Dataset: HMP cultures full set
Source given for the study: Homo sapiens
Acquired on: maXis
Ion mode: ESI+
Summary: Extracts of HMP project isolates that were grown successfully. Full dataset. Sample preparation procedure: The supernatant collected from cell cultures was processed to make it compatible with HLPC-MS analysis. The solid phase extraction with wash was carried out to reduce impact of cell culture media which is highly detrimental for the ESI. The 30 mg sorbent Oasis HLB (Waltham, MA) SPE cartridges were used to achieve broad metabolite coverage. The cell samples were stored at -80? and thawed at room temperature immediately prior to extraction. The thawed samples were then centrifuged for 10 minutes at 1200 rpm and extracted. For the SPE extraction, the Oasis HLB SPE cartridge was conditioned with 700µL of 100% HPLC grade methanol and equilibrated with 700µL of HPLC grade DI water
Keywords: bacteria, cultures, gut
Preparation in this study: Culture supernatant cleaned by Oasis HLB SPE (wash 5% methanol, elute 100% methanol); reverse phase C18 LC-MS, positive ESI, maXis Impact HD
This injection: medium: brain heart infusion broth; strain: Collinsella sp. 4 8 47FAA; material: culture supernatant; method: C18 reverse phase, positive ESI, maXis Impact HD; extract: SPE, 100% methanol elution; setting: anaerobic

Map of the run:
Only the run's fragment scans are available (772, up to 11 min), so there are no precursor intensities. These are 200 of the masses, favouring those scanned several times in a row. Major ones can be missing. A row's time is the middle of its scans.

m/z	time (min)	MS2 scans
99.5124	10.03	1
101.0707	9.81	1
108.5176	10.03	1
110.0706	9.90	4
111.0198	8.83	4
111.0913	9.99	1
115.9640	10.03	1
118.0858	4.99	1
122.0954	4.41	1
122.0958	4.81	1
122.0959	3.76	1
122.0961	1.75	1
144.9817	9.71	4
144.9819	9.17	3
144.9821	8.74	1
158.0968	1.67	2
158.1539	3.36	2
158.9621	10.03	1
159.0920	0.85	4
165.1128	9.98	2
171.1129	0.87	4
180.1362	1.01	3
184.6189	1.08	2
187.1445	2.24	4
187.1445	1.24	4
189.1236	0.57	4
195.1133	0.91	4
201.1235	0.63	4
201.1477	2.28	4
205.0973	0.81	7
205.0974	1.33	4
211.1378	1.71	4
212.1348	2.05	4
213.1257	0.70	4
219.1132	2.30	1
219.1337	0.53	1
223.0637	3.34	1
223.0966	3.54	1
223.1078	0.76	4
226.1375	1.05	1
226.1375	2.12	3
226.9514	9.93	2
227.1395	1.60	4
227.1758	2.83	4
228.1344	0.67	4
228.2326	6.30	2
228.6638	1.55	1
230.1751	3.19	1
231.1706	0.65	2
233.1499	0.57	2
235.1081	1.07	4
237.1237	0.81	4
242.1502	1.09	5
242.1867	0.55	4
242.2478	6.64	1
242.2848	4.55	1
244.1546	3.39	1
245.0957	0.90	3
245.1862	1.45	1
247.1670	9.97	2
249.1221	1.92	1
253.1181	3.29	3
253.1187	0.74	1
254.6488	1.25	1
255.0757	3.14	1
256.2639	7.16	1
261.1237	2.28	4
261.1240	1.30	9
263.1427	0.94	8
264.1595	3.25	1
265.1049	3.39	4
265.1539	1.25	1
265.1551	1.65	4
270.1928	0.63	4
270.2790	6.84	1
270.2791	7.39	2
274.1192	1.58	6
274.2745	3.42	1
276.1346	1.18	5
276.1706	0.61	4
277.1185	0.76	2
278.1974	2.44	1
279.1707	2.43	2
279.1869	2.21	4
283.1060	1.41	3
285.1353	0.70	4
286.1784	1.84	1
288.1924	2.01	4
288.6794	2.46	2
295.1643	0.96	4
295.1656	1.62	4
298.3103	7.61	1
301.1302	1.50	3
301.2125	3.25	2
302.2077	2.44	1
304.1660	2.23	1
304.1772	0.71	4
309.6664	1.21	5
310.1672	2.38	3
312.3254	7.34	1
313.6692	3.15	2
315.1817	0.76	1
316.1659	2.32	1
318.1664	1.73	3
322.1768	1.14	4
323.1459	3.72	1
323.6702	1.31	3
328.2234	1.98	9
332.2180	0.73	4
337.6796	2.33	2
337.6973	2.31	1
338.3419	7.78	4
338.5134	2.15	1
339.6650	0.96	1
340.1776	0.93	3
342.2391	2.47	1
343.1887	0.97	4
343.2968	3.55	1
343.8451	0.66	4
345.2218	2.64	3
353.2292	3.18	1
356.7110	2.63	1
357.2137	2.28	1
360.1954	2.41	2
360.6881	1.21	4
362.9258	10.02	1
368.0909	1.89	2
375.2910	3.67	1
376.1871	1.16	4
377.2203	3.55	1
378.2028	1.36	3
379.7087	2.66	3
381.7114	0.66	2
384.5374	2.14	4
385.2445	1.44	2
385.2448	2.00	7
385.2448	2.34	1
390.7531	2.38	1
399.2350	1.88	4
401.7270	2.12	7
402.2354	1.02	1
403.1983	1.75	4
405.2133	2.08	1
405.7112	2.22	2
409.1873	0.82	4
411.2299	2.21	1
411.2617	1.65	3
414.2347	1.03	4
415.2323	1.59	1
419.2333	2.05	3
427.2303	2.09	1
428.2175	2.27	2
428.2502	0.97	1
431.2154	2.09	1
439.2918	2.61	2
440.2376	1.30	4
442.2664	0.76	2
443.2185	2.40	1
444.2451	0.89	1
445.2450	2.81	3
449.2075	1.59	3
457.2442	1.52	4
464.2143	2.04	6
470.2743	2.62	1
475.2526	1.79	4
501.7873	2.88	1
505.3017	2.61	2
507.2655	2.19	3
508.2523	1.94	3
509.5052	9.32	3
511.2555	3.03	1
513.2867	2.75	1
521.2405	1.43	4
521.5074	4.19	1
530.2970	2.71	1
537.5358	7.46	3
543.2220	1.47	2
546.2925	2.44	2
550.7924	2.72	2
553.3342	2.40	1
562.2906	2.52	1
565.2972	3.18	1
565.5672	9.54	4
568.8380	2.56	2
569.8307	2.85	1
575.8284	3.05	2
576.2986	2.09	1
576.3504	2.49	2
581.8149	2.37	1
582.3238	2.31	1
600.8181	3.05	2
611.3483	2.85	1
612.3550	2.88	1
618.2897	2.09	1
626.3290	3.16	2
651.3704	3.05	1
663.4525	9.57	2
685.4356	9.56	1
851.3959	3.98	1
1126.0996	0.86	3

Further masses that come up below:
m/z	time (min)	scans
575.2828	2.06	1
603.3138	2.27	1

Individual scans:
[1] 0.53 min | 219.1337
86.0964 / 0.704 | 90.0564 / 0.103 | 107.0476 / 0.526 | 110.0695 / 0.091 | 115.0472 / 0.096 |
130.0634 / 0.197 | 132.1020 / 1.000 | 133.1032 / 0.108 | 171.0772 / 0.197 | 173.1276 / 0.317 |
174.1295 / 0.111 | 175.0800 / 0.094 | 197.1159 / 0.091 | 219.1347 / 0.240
Tentatively Serylleucine, CC(C)CC(NC(=O)C(N)CO)C(=O)O or a related isomer (C9H18N2O4, [M+H]+). Confidence 0.58. Class: Carboxylic acids and derivatives.
Peak formulas, by exact mass: 219.1347 precursor; 173.1276 C8H17N2O2+ (CH2O2 lost); 171.0772 C7H11N2O3+; 132.1020 C6H14NO2+ (C3H5NO2 lost); 107.0476 C7H7O+; 86.0964 C5H12N+ (C4H7NO4 lost)
Structure candidates for C9H18N2O4 [M+H]+, most likely first: Serylleucine, CC(C)CC(NC(=O)C(N)CO)C(=O)O 0.33; CC(C)CC(NC(=O)C(O)CN)C(=O)O 0.08; something else 0.59

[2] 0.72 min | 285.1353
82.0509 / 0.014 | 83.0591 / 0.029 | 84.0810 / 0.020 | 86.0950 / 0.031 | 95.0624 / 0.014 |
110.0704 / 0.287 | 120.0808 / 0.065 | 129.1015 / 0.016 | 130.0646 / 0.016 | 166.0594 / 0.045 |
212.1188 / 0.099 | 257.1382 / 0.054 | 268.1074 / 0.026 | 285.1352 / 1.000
Tentatively CYCLO(-HIS-PHE), O=C1NC(Cc2cnc[nH]2)C(=O)NC1Cc1ccccc1 or a related isomer (C15H16N4O2, [M+H]+). Confidence 0.68. Class: Carboxylic acids and derivatives.
Peak formulas, by exact mass: 285.1352 precursor; 268.1074 C15H14N3O2+ (NH3 lost); 257.1382 C14H17N4O+ (CO lost); 166.0594 C7H8N3O2+ (C8H9N lost); 130.0646 C9H8N+ (C6H9N3O2 lost); 110.0704 C5H8N3+ (C10H9NO2 lost); 86.0950 C5H12N+ (C10H5N3O2 lost); 84.0810 C5H10N+; 83.0591 C4H7N2+

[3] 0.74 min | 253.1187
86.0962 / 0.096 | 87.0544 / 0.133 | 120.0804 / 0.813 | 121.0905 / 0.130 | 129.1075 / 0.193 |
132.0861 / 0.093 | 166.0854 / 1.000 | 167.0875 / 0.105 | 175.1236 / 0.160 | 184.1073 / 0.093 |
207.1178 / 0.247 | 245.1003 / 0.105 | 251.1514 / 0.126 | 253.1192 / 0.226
Tentatively Ser-phe, NC(CO)C(=O)NC(Cc1ccccc1)C(=O)O or a related isomer (C12H16N2O4, [M+H]+). Confidence 0.58. Class: Carboxylic acids and derivatives.
Peak formulas, by exact mass: 253.1192 precursor; 175.1236 C11H15N2+ (CH2O4 lost); 166.0854 C9H12NO2+ (C3H5NO2 lost); 87.0544 C3H7N2O+ (C9H10O3 lost); 86.0962 C5H12N+ (C7H5NO4 lost)
Structure candidates for C12H16N2O4 [M+H]+, most likely first: Ser-phe, NC(CO)C(=O)NC(Cc1ccccc1)C(=O)O 0.19; something else 0.81

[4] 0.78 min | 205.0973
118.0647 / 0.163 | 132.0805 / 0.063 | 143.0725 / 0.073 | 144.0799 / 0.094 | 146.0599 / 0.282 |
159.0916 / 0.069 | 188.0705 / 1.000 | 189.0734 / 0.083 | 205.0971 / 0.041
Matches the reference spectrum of Tryptophan. Formula C11H12N2O2, ion [M+H]+, structure NC(Cc1c[nH]c2ccccc12)C(=O)O. The spectrum does not separate it from O=C(O)CNCc1c[nH]c2ccccc12. Compound class: Organoheterocyclic compounds / Indoles and derivatives.
Peak formulas, by exact mass: 205.0971 precursor; 188.0705 C11H10NO2+ (NH3 lost); 159.0916 C10H11N2+ (CH2O2 lost); 146.0599 C9H8NO+ (C2H5NO lost); 144.0799 C10H10N+ (CH3NO2 lost); 132.0805 C9H10N+ (C2H3NO2 lost); 118.0647 C8H8N+ (C3H5NO2 lost)

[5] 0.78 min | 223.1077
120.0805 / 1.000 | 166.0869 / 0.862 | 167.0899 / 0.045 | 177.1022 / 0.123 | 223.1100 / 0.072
[M+H]+, C11H14N2O3, NCC(=O)NC(Cc1ccccc1)C(=O)O, Glycyl-L-phenylalanine [level 2]. Class: Organic acids and derivatives > Carboxylic acids and derivatives.
Peak formulas, by exact mass: 177.1022 C10H13N2O+ (CH2O2 lost); 166.0869 C9H12NO2+ (piece *NC(Cc1ccccc1)C(=O)O)

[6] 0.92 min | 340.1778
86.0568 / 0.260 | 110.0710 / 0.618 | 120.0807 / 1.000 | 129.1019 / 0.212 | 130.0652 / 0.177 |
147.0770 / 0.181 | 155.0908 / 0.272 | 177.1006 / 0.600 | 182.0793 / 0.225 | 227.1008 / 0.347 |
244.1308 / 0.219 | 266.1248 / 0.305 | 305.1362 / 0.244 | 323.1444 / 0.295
Tentatively Alogliptin, Cn1c(=O)cc(N2CCCC(N)C2)n(Cc2ccccc2C#N)c1=O or a related isomer (C18H21N5O2, [M+H]+). A better scan would help confirm this. Confidence 0.69.
Peak formulas, by exact mass: 182.0793 C7H10N4O2+•; 130.0652 C9H8N+; 129.1019 C6H13N2O+; 110.0710 C5H8N3+
Structure candidates for C18H21N5O2 [M+H]+, most likely first: Alogliptin, Cn1c(=O)cc(N2CCCC(N)C2)n(Cc2ccccc2C#N)c1=O 0.38; something else 0.62

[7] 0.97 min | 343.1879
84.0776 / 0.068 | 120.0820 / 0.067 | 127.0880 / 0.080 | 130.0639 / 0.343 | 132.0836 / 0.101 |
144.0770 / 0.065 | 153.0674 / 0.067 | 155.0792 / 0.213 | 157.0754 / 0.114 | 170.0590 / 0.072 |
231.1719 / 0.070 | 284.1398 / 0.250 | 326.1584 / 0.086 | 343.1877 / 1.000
Tentatively NC(N)=NCCCC1NC(=O)C(Cc2c[nH]c3ccccc23)NC1=O or a related isomer (C17H22N6O2, [M+H]+). Confidence 0.56. Class: Indoles and derivatives. A better scan would help confirm this.
Peak formulas, by exact mass: 343.1877 precursor; 326.1584 C17H20N5O2+ (NH3 lost); 284.1398 C16H18N3O2+ (CH5N3 lost); 170.0590 C11H8NO+ (C6H15N5O lost); 157.0754 C10H9N2+ (C7H14N4O2 lost); 155.0792 C5H9N5O+•; 144.0770 C5H10N3O2+ (C12H13N3 lost); 130.0639 C9H8N+

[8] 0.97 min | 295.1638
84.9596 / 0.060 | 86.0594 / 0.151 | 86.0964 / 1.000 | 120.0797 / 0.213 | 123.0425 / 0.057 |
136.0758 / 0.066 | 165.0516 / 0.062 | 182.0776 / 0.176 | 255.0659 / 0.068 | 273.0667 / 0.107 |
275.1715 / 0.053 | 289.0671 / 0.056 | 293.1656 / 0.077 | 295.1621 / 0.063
Tentatively Ile-Tyr, CCC(C)C(N)C(=O)NC(Cc1ccc(O)cc1)C(=O)O or a related isomer (C15H22N2O4, [M+H]+). Confidence 0.61. Class: Carboxylic acids and derivatives.
Peak formulas, by exact mass: 295.1621 precursor; 136.0758 C8H10NO+ (C7H13NO3 lost); 123.0425 C7H7O2+ (C8H16N2O2 lost); 86.0964 C5H12N+; 86.0594 C4H8NO+
Structure candidates for C15H22N2O4 [M+H]+, most likely first: Ile-Tyr, CCC(C)C(N)C(=O)NC(Cc1ccc(O)cc1)C(=O)O 0.28; H-Leu-Tyr-OH, CC(C)CC(N)C(=O)NC(Cc1ccc(O)cc1)C(=O)O 0.24; something else 0.48

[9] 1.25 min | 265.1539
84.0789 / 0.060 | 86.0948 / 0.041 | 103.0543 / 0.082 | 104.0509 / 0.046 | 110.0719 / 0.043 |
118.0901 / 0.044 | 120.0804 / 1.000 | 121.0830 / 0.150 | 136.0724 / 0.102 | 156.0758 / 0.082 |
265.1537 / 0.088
Tentatively Phenylalanylvaline, CC(C)C(NC(=O)C(N)Cc1ccccc1)C(=O)O or a related isomer (C14H20N2O3, [M+H]+). Confidence 0.52. Class: Carboxylic acids and derivatives. A better scan would help confirm this.
Peak formulas, by exact mass: 265.1537 precursor; 103.0543 C8H7+ (C6H14N2O3 lost)

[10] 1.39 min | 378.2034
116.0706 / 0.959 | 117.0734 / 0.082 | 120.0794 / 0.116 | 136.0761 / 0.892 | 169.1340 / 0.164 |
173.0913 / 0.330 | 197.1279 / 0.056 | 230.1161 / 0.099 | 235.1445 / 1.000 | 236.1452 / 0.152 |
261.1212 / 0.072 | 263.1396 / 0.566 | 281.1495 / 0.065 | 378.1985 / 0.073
Tentatively Tyr-Val-Pro, CC(C)C(NC(=O)C(N)Cc1ccc(O)cc1)C(=O)N1CCCC1C(=O)O or a related isomer (C19H27N3O5, [M+H]+). Confidence 0.67. Class: Carboxylic acids and derivatives.
Peak formulas, by exact mass: 378.1985 precursor; 281.1495 C14H21N2O4+ (C5H7NO lost); 263.1396 C14H19N2O3+ (C5H9NO2 lost); 261.1212 C14H17N2O3+ (C5H11NO2 lost); 235.1445 C13H19N2O2+ (C6H9NO3 lost); 230.1161 C14H16NO2+ (C5H12N2O3 lost); 197.1279 C10H17N2O2+ (C9H11NO3 lost); 173.0913 C7H13N2O3+; 169.1340 C9H17N2O+; 136.0761 C8H10NO+; 116.0706 C5H10NO2+

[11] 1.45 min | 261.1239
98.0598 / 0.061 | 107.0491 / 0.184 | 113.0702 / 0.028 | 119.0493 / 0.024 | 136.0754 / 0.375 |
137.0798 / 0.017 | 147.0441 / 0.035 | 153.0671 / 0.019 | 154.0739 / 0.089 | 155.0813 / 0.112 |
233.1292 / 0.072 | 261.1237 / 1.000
Level 3: C14H16N2O3 | [M+H]+ | cyclo(tyrosyl-prolyl) or isomer | C1CCN2C(=O)C(Cc3ccc(O)cc3)N=C(O)C12. Class: Organic acids and derivatives > Carboxylic acids and derivatives.
Peak formulas, by exact mass: 261.1237 precursor; 233.1292 C13H17N2O2+ (CO lost); 155.0813 C7H11N2O2+ (C7H6O lost); 154.0739 C7H10N2O2+•; 147.0441 C9H7O2+ (C5H10N2O lost); 136.0754 C8H10NO+ (C6H7NO2 lost); 119.0493 C8H7O+ (C6H10N2O2 lost); 113.0702 C5H9N2O+ (C9H8O2 lost); 107.0491 C7H7O+ (C7H10N2O2 lost); 98.0598 C5H8NO+ (C9H9NO2 lost)

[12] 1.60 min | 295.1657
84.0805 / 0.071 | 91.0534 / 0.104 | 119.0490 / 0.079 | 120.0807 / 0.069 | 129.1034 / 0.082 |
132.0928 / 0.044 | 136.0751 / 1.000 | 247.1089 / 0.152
[M+H]+ of C15H22N2O4. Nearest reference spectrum H-Tyr-Leu-OH, NC(Cc1ccc(O)cc1)C(=O)NC(CC(C)C)C(=O)O; the fit is partial, so an isomer is as likely. Could also be H-Tyr-Ile-OH (CCC(C)C(NC(=O)C(N)Cc1ccc(O)cc1)C(=O)O). (Carboxylic acids and derivatives).
Peak formulas, by exact mass: 136.0751 C8H10NO+ (C7H13NO3 lost); 119.0490 C8H7O+ (C7H16N2O3 lost); 91.0534 C7H7+; 84.0805 C5H10N+

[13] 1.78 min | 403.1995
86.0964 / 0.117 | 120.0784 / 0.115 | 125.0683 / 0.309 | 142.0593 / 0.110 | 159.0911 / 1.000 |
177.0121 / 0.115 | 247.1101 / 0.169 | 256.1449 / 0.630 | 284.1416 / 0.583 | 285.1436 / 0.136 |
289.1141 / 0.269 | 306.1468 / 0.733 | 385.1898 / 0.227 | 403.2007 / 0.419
Tentatively CC(O)C(NC(=O)C(Cc1c[nH]c2ccccc12)NC(=O)C1CCCN1)C(=O)O or a related isomer (C20H26N4O5, [M+H]+). Confidence 0.61. Class: Carboxylic acids and derivatives.
Peak formulas, by exact mass: 403.2007 precursor; 284.1416 C18H20O3+•; 247.1101 C18H15O+; 159.0911 C10H11N2+; 86.0964 C5H12N+

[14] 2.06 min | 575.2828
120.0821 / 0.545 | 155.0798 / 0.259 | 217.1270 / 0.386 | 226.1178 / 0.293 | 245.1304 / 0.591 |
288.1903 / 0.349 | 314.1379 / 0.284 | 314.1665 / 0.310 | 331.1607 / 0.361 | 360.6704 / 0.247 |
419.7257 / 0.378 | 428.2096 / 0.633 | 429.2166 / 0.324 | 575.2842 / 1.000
Tentatively NC(=O)CCC(NC(=O)C1CCCN1C(=O)C1CCCN1C(=O)C(N)Cc1ccccc1)C(=O)NC(CO)C(=O)O or a related isomer (C27H38N6O8, [M+H]+). Confidence 0.69. Class: Polypeptides. A better scan would help confirm this.
Peak formulas, by exact mass: 575.2842 precursor; 331.1607 C13H23N4O6+; 288.1903 C13H26N3O4+; 245.1304 C19H17+; 226.1178 C10H16N3O3+; 155.0798 C5H9N5O+•

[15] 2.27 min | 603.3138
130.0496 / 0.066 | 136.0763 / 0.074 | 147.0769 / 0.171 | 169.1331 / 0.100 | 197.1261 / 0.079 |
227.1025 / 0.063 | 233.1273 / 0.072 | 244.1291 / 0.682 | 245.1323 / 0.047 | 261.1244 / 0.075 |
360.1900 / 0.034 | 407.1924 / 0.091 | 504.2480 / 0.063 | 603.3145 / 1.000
[M+H]+ of C29H42N6O8; probably CC(C)C(N)C(=O)N1CCCC1C(=O)NC(Cc1ccc(O)cc1)C(=O)N1CCCC1C(=O)NC(CCC(N)=O)C(=O)O or a near isomer. Confidence 0.76. Class: Polypeptides.
Peak formulas, by exact mass: 603.3145 precursor; 360.1900 C19H26N3O4+; 261.1244 C14H17N2O3+; 244.1291 C10H18N3O4+; 233.1273 C13H17N2O2+; 197.1261 C8H15N5O+•; 169.1331 C9H17N2O+; 147.0769 C5H11N2O3+; 136.0763 C8H10NO+; 130.0496 C5H8NO3+

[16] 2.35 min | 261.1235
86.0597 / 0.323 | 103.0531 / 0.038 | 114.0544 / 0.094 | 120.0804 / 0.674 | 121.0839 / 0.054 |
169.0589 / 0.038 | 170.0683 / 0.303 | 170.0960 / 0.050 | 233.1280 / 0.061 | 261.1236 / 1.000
[M+H]+ of C14H16N2O3. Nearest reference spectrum cyclo(Phe-4-Hyp), O=C1NC(Cc2ccccc2)C(=O)N2CC(O)CC12; the fit is partial, so an isomer is as likely. The spectrum does not separate it from cyclo(-L-Phe-D-6-Hyp) (O=C1C(Cc2ccccc2)NC(=O)C2(O)CCCN12). Compound class: Carboxylic acids and derivatives.
Peak formulas, by exact mass: 261.1236 precursor; 233.1280 C13H17N2O2+ (CO lost); 170.0683 C7H10N2O3+•; 114.0544 C5H8NO2+ (C9H9NO lost); 103.0531 C8H7+ (C6H10N2O3 lost)

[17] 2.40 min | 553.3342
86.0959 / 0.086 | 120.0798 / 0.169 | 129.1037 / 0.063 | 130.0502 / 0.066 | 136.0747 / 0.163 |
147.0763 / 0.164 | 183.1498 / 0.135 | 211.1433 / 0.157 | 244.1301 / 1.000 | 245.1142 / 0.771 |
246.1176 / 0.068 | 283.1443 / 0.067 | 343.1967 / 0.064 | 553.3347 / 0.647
Tentatively CC(C)CC(N)C(=O)N1CCCC1C(=O)NC(C(=O)N1CCCC1C(=O)NC(CCC(N)=O)C(=O)O)C(C)C or a related isomer (C26H44N6O7, [M+H]+). Confidence 0.57.
Peak formulas, by exact mass: 553.3347 precursor; 343.1967 C15H27N4O5+; 283.1443 C17H19N2O2+; 211.1433 C11H19N2O2+; 183.1498 C10H19N2O+; 147.0763 C5H11N2O3+; 136.0747 C8H10NO+; 130.0502 C5H8NO3+; 86.0959 C5H12N+

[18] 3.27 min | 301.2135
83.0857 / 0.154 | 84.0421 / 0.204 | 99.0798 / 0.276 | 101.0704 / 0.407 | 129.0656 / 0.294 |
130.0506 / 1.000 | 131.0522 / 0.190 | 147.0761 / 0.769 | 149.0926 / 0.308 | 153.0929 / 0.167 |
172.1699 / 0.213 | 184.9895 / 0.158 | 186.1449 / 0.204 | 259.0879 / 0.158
[M+H]+ of C15H28N2O4; probably Gln-C10:0, CCCCCCCCCC(=O)NC(CCC(N)=O)C(=O)O or a near isomer. Confidence 0.75. Class: Carboxylic acids and derivatives.
Peak formulas, by exact mass: 172.1699 C10H22NO+ (C5H7NO3 lost); 149.0926 C5H13N2O3+ (C10H16O lost); 147.0761 C5H11N2O3+ (C10H18O lost); 130.0506 C5H8NO3+ (C10H21NO lost); 129.0656 C5H9N2O2+ (C10H20O2 lost); 101.0704 C4H9N2O+; 99.0798 C6H11O+; 83.0857 C6H11+
Structure candidates for C15H28N2O4 [M+H]+, most likely first: Gln-C10:0, CCCCCCCCCC(=O)NC(CCC(N)=O)C(=O)O 0.41; something else 0.59

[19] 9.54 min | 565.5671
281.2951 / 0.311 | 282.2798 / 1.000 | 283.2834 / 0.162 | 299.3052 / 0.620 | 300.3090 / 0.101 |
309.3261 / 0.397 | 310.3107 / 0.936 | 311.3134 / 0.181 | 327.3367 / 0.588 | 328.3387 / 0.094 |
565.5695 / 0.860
[M+H]+ of C36H72N2O2; probably N-[2-(hexadecanoylamino)ethyl]octadecanamide, CCCCCCCCCCCCCCCCCC(=O)NCCNC(=O)CCCCCCCCCCCCCCC or a near isomer. Confidence 0.73. Class: Fatty Acyls.
Peak formulas, by exact mass: 327.3367 C20H43N2O+; 310.3107 C20H40NO+; 309.3261 C20H41N2+; 299.3052 C18H39N2O+; 282.2798 C18H36NO+; 281.2951 C18H37N2+

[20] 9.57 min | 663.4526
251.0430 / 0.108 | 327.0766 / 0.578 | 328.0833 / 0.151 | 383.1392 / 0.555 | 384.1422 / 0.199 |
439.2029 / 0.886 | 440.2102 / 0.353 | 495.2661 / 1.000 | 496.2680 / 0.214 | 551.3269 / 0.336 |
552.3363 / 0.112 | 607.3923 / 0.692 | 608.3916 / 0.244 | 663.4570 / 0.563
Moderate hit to Tris(2,4-di-tert-butylphenyl)phosphate, CC(C)(C)c1ccc(OP(=O)(Oc2ccc(C(C)(C)C)cc2C(C)(C)C)Oc2ccc(C(C)(C)C)cc2C(C)(C)C)c(C(C)(C)C)c1; C42H63O4P as [M+H]+. The formula is firmer than the structure. Compound class: Organic phosphoric acids and derivatives.
Peak formulas, by exact mass: 663.4570 precursor; 607.3923 C38H56O4P+ (C4H8 lost); 552.3363 C34H49O4P+•; 551.3269 C34H48O4P+ (C8H16 lost); 495.2661 C30H40O4P+ (C12H24 lost); 440.2102 C26H33O4P+•; 439.2029 C26H32O4P+; 383.1392 C22H24O4P+; 328.0833 C18H17O4P+•; 327.0766 C18H16O4P+

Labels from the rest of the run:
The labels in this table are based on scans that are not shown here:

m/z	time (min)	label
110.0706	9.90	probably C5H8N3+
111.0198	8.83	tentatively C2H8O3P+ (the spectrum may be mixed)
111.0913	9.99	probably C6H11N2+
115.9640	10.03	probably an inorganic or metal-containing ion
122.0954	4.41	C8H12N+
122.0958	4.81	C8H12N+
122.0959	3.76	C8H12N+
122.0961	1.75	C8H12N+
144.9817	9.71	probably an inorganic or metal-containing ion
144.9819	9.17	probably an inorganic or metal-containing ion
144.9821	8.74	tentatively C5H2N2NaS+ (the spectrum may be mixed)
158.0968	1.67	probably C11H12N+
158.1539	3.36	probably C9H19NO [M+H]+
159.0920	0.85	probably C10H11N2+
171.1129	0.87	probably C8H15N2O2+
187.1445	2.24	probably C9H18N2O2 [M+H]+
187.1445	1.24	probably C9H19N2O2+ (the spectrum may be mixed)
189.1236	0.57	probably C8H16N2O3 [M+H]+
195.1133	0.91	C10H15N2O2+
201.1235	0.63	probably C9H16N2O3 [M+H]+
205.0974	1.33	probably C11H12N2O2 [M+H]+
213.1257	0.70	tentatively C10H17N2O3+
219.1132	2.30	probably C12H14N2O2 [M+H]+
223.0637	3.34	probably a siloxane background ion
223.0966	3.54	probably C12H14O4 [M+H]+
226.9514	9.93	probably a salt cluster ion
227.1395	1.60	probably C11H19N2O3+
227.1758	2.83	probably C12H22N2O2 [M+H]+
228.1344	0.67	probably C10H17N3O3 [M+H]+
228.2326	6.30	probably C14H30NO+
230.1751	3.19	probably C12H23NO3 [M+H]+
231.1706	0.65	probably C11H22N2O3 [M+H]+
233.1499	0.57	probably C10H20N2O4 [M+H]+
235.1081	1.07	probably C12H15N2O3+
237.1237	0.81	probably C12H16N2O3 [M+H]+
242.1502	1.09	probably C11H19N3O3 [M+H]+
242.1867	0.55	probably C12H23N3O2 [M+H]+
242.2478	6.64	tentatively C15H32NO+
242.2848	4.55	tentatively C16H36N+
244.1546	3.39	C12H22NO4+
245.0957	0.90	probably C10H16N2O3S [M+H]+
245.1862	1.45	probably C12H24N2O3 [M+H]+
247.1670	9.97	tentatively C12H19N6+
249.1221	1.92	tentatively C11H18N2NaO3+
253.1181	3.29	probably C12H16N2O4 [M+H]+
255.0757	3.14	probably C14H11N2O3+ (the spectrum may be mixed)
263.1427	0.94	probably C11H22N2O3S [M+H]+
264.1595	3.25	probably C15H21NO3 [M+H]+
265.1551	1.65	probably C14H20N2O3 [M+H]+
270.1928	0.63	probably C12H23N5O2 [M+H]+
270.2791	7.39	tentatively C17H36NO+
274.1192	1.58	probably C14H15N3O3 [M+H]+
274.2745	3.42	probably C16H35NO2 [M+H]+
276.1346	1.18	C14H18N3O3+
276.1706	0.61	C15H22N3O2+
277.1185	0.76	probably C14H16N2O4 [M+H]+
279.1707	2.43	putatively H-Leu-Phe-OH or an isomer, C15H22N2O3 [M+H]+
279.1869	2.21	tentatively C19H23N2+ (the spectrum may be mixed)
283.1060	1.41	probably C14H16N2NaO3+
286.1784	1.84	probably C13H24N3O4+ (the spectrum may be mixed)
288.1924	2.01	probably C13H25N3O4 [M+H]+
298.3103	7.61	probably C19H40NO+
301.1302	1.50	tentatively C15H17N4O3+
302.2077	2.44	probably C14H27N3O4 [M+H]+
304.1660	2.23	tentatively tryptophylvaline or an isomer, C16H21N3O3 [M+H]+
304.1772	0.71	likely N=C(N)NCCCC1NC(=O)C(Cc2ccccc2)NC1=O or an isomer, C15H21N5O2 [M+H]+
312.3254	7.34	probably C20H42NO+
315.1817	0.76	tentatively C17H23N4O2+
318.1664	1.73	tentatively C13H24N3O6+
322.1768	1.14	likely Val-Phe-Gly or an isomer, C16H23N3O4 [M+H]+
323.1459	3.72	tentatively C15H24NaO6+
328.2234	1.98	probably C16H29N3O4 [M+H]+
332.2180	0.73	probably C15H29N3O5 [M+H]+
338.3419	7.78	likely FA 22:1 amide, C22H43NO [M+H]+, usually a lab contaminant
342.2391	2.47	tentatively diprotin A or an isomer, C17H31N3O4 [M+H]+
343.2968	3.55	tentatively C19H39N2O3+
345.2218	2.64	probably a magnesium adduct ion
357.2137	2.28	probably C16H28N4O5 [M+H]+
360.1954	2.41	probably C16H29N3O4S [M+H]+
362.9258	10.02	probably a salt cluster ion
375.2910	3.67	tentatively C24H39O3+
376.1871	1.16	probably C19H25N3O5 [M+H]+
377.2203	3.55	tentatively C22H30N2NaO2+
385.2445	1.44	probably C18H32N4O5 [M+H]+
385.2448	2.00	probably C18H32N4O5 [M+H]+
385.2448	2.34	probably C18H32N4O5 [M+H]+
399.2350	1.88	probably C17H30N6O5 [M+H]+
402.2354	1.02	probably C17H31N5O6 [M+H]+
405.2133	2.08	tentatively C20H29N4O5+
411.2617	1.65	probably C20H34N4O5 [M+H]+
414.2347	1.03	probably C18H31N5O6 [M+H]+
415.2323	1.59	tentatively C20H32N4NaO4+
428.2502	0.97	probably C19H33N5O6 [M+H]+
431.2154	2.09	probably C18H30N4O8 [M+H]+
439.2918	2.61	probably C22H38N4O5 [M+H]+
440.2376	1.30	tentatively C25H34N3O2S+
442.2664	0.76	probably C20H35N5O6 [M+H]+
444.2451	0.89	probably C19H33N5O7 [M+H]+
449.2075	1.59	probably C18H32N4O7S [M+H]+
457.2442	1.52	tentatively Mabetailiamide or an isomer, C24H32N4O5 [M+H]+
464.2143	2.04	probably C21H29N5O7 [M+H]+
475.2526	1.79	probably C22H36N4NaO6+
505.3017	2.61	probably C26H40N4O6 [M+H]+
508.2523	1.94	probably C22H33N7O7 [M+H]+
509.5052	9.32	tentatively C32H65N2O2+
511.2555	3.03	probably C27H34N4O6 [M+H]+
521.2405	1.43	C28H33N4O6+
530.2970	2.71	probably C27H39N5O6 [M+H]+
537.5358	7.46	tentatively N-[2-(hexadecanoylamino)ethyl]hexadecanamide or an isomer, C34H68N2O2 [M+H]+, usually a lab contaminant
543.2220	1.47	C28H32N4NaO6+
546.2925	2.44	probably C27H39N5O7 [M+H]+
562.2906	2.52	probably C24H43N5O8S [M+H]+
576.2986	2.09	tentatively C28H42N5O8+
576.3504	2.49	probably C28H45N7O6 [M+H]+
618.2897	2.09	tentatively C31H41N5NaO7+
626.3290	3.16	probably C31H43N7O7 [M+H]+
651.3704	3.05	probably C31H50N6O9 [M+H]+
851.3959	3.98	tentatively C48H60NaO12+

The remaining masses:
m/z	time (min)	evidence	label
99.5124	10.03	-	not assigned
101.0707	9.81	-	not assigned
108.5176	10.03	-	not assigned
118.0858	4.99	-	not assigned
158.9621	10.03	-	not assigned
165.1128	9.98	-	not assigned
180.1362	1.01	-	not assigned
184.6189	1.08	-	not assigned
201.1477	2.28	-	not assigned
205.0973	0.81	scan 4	putatively Tryptophan or an isomer, C11H12N2O2 [M+H]+
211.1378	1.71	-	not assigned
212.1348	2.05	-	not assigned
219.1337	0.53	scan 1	tentatively Serylleucine or an isomer, C9H18N2O4 [M+H]+
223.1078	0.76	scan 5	putatively Glycyl-L-phenylalanine, C11H14N2O3 [M+H]+
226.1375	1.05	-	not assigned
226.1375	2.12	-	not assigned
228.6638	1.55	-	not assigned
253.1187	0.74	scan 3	tentatively Ser-phe or an isomer, C12H16N2O4 [M+H]+
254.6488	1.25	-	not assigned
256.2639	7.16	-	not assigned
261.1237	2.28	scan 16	tentatively cyclo(Phe-4-Hyp) or an isomer, C14H16N2O3 [M+H]+
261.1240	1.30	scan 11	tentatively cyclo(tyrosyl-prolyl) or an isomer, C14H16N2O3 [M+H]+
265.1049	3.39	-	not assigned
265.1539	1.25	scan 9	tentatively Phenylalanylvaline or an isomer, C14H20N2O3 [M+H]+
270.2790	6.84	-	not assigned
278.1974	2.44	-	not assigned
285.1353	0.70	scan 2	tentatively CYCLO(-HIS-PHE) or an isomer, C15H16N4O2 [M+H]+
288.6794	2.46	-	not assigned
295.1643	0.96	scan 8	tentatively Ile-Tyr or an isomer, C15H22N2O4 [M+H]+
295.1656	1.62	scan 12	tentatively H-Tyr-Leu-OH or an isomer, C15H22N2O4 [M+H]+
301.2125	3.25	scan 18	likely Gln-C10:0 or an isomer, C15H28N2O4 [M+H]+
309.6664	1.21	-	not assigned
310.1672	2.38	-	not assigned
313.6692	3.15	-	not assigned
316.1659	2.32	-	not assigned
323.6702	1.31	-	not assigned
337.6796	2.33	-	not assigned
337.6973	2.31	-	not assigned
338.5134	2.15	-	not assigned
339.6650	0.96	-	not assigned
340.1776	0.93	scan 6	tentatively Alogliptin or an isomer, C18H21N5O2 [M+H]+
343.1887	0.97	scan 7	tentatively NC(N)=NCCCC1NC(=O)C(Cc2c[nH]c3ccccc23)NC1=O or an isomer, C17H22N6O2 [M+H]+
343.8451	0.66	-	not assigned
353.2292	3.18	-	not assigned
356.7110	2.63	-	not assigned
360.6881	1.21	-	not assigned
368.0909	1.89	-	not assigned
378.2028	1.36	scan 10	tentatively Tyr-Val-Pro or an isomer, C19H27N3O5 [M+H]+
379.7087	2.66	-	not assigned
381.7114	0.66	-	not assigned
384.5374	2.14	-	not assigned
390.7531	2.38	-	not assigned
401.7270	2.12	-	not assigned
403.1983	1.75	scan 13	tentatively CC(O)C(NC(=O)C(Cc1c[nH]c2ccccc12)NC(=O)C1CCCN1)C(=O)O or an isomer, C20H26N4O5 [M+H]+
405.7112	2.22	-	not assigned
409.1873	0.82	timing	probably [2M+H]+ of the molecule that gives 205.0973 (putatively Tryptophan or an isomer)
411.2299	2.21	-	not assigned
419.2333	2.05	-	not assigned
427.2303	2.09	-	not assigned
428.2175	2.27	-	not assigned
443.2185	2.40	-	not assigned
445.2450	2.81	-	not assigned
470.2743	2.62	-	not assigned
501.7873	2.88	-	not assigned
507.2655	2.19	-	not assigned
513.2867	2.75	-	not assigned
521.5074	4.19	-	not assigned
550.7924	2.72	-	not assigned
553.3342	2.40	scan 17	tentatively CC(C)CC(N)C(=O)N1CCCC1C(=O)NC(C(=O)N1CCCC1C(=O)NC(CCC(N)=O)C(=O)O)C(C)C or an isomer, C26H44N6O7 [M+H]+
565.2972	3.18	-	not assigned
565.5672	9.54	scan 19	likely N-[2-(hexadecanoylamino)ethyl]octadecanamide or an isomer, C36H72N2O2 [M+H]+, usually a lab contaminant
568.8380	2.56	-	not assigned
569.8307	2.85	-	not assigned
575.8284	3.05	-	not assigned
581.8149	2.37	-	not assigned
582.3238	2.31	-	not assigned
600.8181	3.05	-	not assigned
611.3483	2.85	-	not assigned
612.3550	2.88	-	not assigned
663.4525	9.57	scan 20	tentatively Tris(2,4-di-tert-butylphenyl)phosphate or an isomer, C42H63O4P [M+H]+, usually a lab contaminant
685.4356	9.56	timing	probably [M+Na]+ of the molecule that gives 663.4525 (tentatively Tris(2,4-di-tert-butylphenyl)phosphate or an isomer), usually a lab contaminant
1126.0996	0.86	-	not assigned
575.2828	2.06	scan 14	tentatively NC(=O)CCC(NC(=O)C1CCCN1C(=O)C1CCCN1C(=O)C(N)Cc1ccccc1)C(=O)NC(CO)C(=O)O or an isomer, C27H38N6O8 [M+H]+
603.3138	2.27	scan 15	likely CC(C)C(N)C(=O)N1CCCC1C(=O)NC(Cc1ccc(O)cc1)C(=O)N1CCCC1C(=O)NC(CCC(N)=O)C(=O)O or an isomer, C29H42N6O8 [M+H]+

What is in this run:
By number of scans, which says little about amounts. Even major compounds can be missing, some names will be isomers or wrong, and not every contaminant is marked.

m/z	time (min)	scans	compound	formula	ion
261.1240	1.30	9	tentatively cyclo(tyrosyl-prolyl) or an isomer	C14H16N2O3	[M+H]+
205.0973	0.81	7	putatively Tryptophan or an isomer	C11H12N2O2	[M+H]+
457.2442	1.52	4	tentatively Mabetailiamide or an isomer	C24H32N4O5	[M+H]+
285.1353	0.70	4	tentatively CYCLO(-HIS-PHE) or an isomer	C15H16N4O2	[M+H]+
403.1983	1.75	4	tentatively CC(O)C(NC(=O)C(Cc1c[nH]c2ccccc12)NC(=O)C1CCCN1)C(=O)O or an isomer	C20H26N4O5	[M+H]+
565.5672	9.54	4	likely N-[2-(hexadecanoylamino)ethyl]octadecanamide or an isomer, usually a lab contaminant	C36H72N2O2	[M+H]+
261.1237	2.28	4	tentatively cyclo(Phe-4-Hyp) or an isomer	C14H16N2O3	[M+H]+
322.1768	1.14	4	likely Val-Phe-Gly or an isomer	C16H23N3O4	[M+H]+
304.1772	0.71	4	likely N=C(N)NCCCC1NC(=O)C(Cc2ccccc2)NC1=O or an isomer	C15H21N5O2	[M+H]+
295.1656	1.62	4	tentatively H-Tyr-Leu-OH or an isomer	C15H22N2O4	[M+H]+
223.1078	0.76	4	putatively Glycyl-L-phenylalanine	C11H14N2O3	[M+H]+
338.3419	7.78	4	likely FA 22:1 amide, usually a lab contaminant	C22H43NO	[M+H]+
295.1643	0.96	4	tentatively Ile-Tyr or an isomer	C15H22N2O4	[M+H]+
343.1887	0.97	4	tentatively NC(N)=NCCCC1NC(=O)C(Cc2c[nH]c3ccccc23)NC1=O or an isomer	C17H22N6O2	[M+H]+
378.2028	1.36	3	tentatively Tyr-Val-Pro or an isomer	C19H27N3O5	[M+H]+
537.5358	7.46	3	tentatively N-[2-(hexadecanoylamino)ethyl]hexadecanamide or an isomer, usually a lab contaminant	C34H68N2O2	[M+H]+
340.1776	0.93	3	tentatively Alogliptin or an isomer	C18H21N5O2	[M+H]+
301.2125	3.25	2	likely Gln-C10:0 or an isomer	C15H28N2O4	[M+H]+
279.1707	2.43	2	putatively H-Leu-Phe-OH or an isomer	C15H22N2O3	[M+H]+
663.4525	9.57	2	tentatively Tris(2,4-di-tert-butylphenyl)phosphate or an isomer, usually a lab contaminant	C42H63O4P	[M+H]+
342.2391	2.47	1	tentatively diprotin A or an isomer	C17H31N3O4	[M+H]+
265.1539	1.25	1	tentatively Phenylalanylvaline or an isomer	C14H20N2O3	[M+H]+
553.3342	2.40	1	tentatively CC(C)CC(N)C(=O)N1CCCC1C(=O)NC(C(=O)N1CCCC1C(=O)NC(CCC(N)=O)C(=O)O)C(C)C or an isomer	C26H44N6O7	[M+H]+
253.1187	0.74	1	tentatively Ser-phe or an isomer	C12H16N2O4	[M+H]+
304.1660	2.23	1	tentatively tryptophylvaline or an isomer	C16H21N3O3	[M+H]+
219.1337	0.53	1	tentatively Serylleucine or an isomer	C9H18N2O4	[M+H]+
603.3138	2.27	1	likely CC(C)C(N)C(=O)N1CCCC1C(=O)NC(Cc1ccc(O)cc1)C(=O)N1CCCC1C(=O)NC(CCC(N)=O)C(=O)O or an isomer	C29H42N6O8	[M+H]+
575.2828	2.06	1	tentatively NC(=O)CCC(NC(=O)C1CCCN1C(=O)C1CCCN1C(=O)C(N)Cc1ccccc1)C(=O)NC(CO)C(=O)O or an isomer	C27H38N6O8	[M+H]+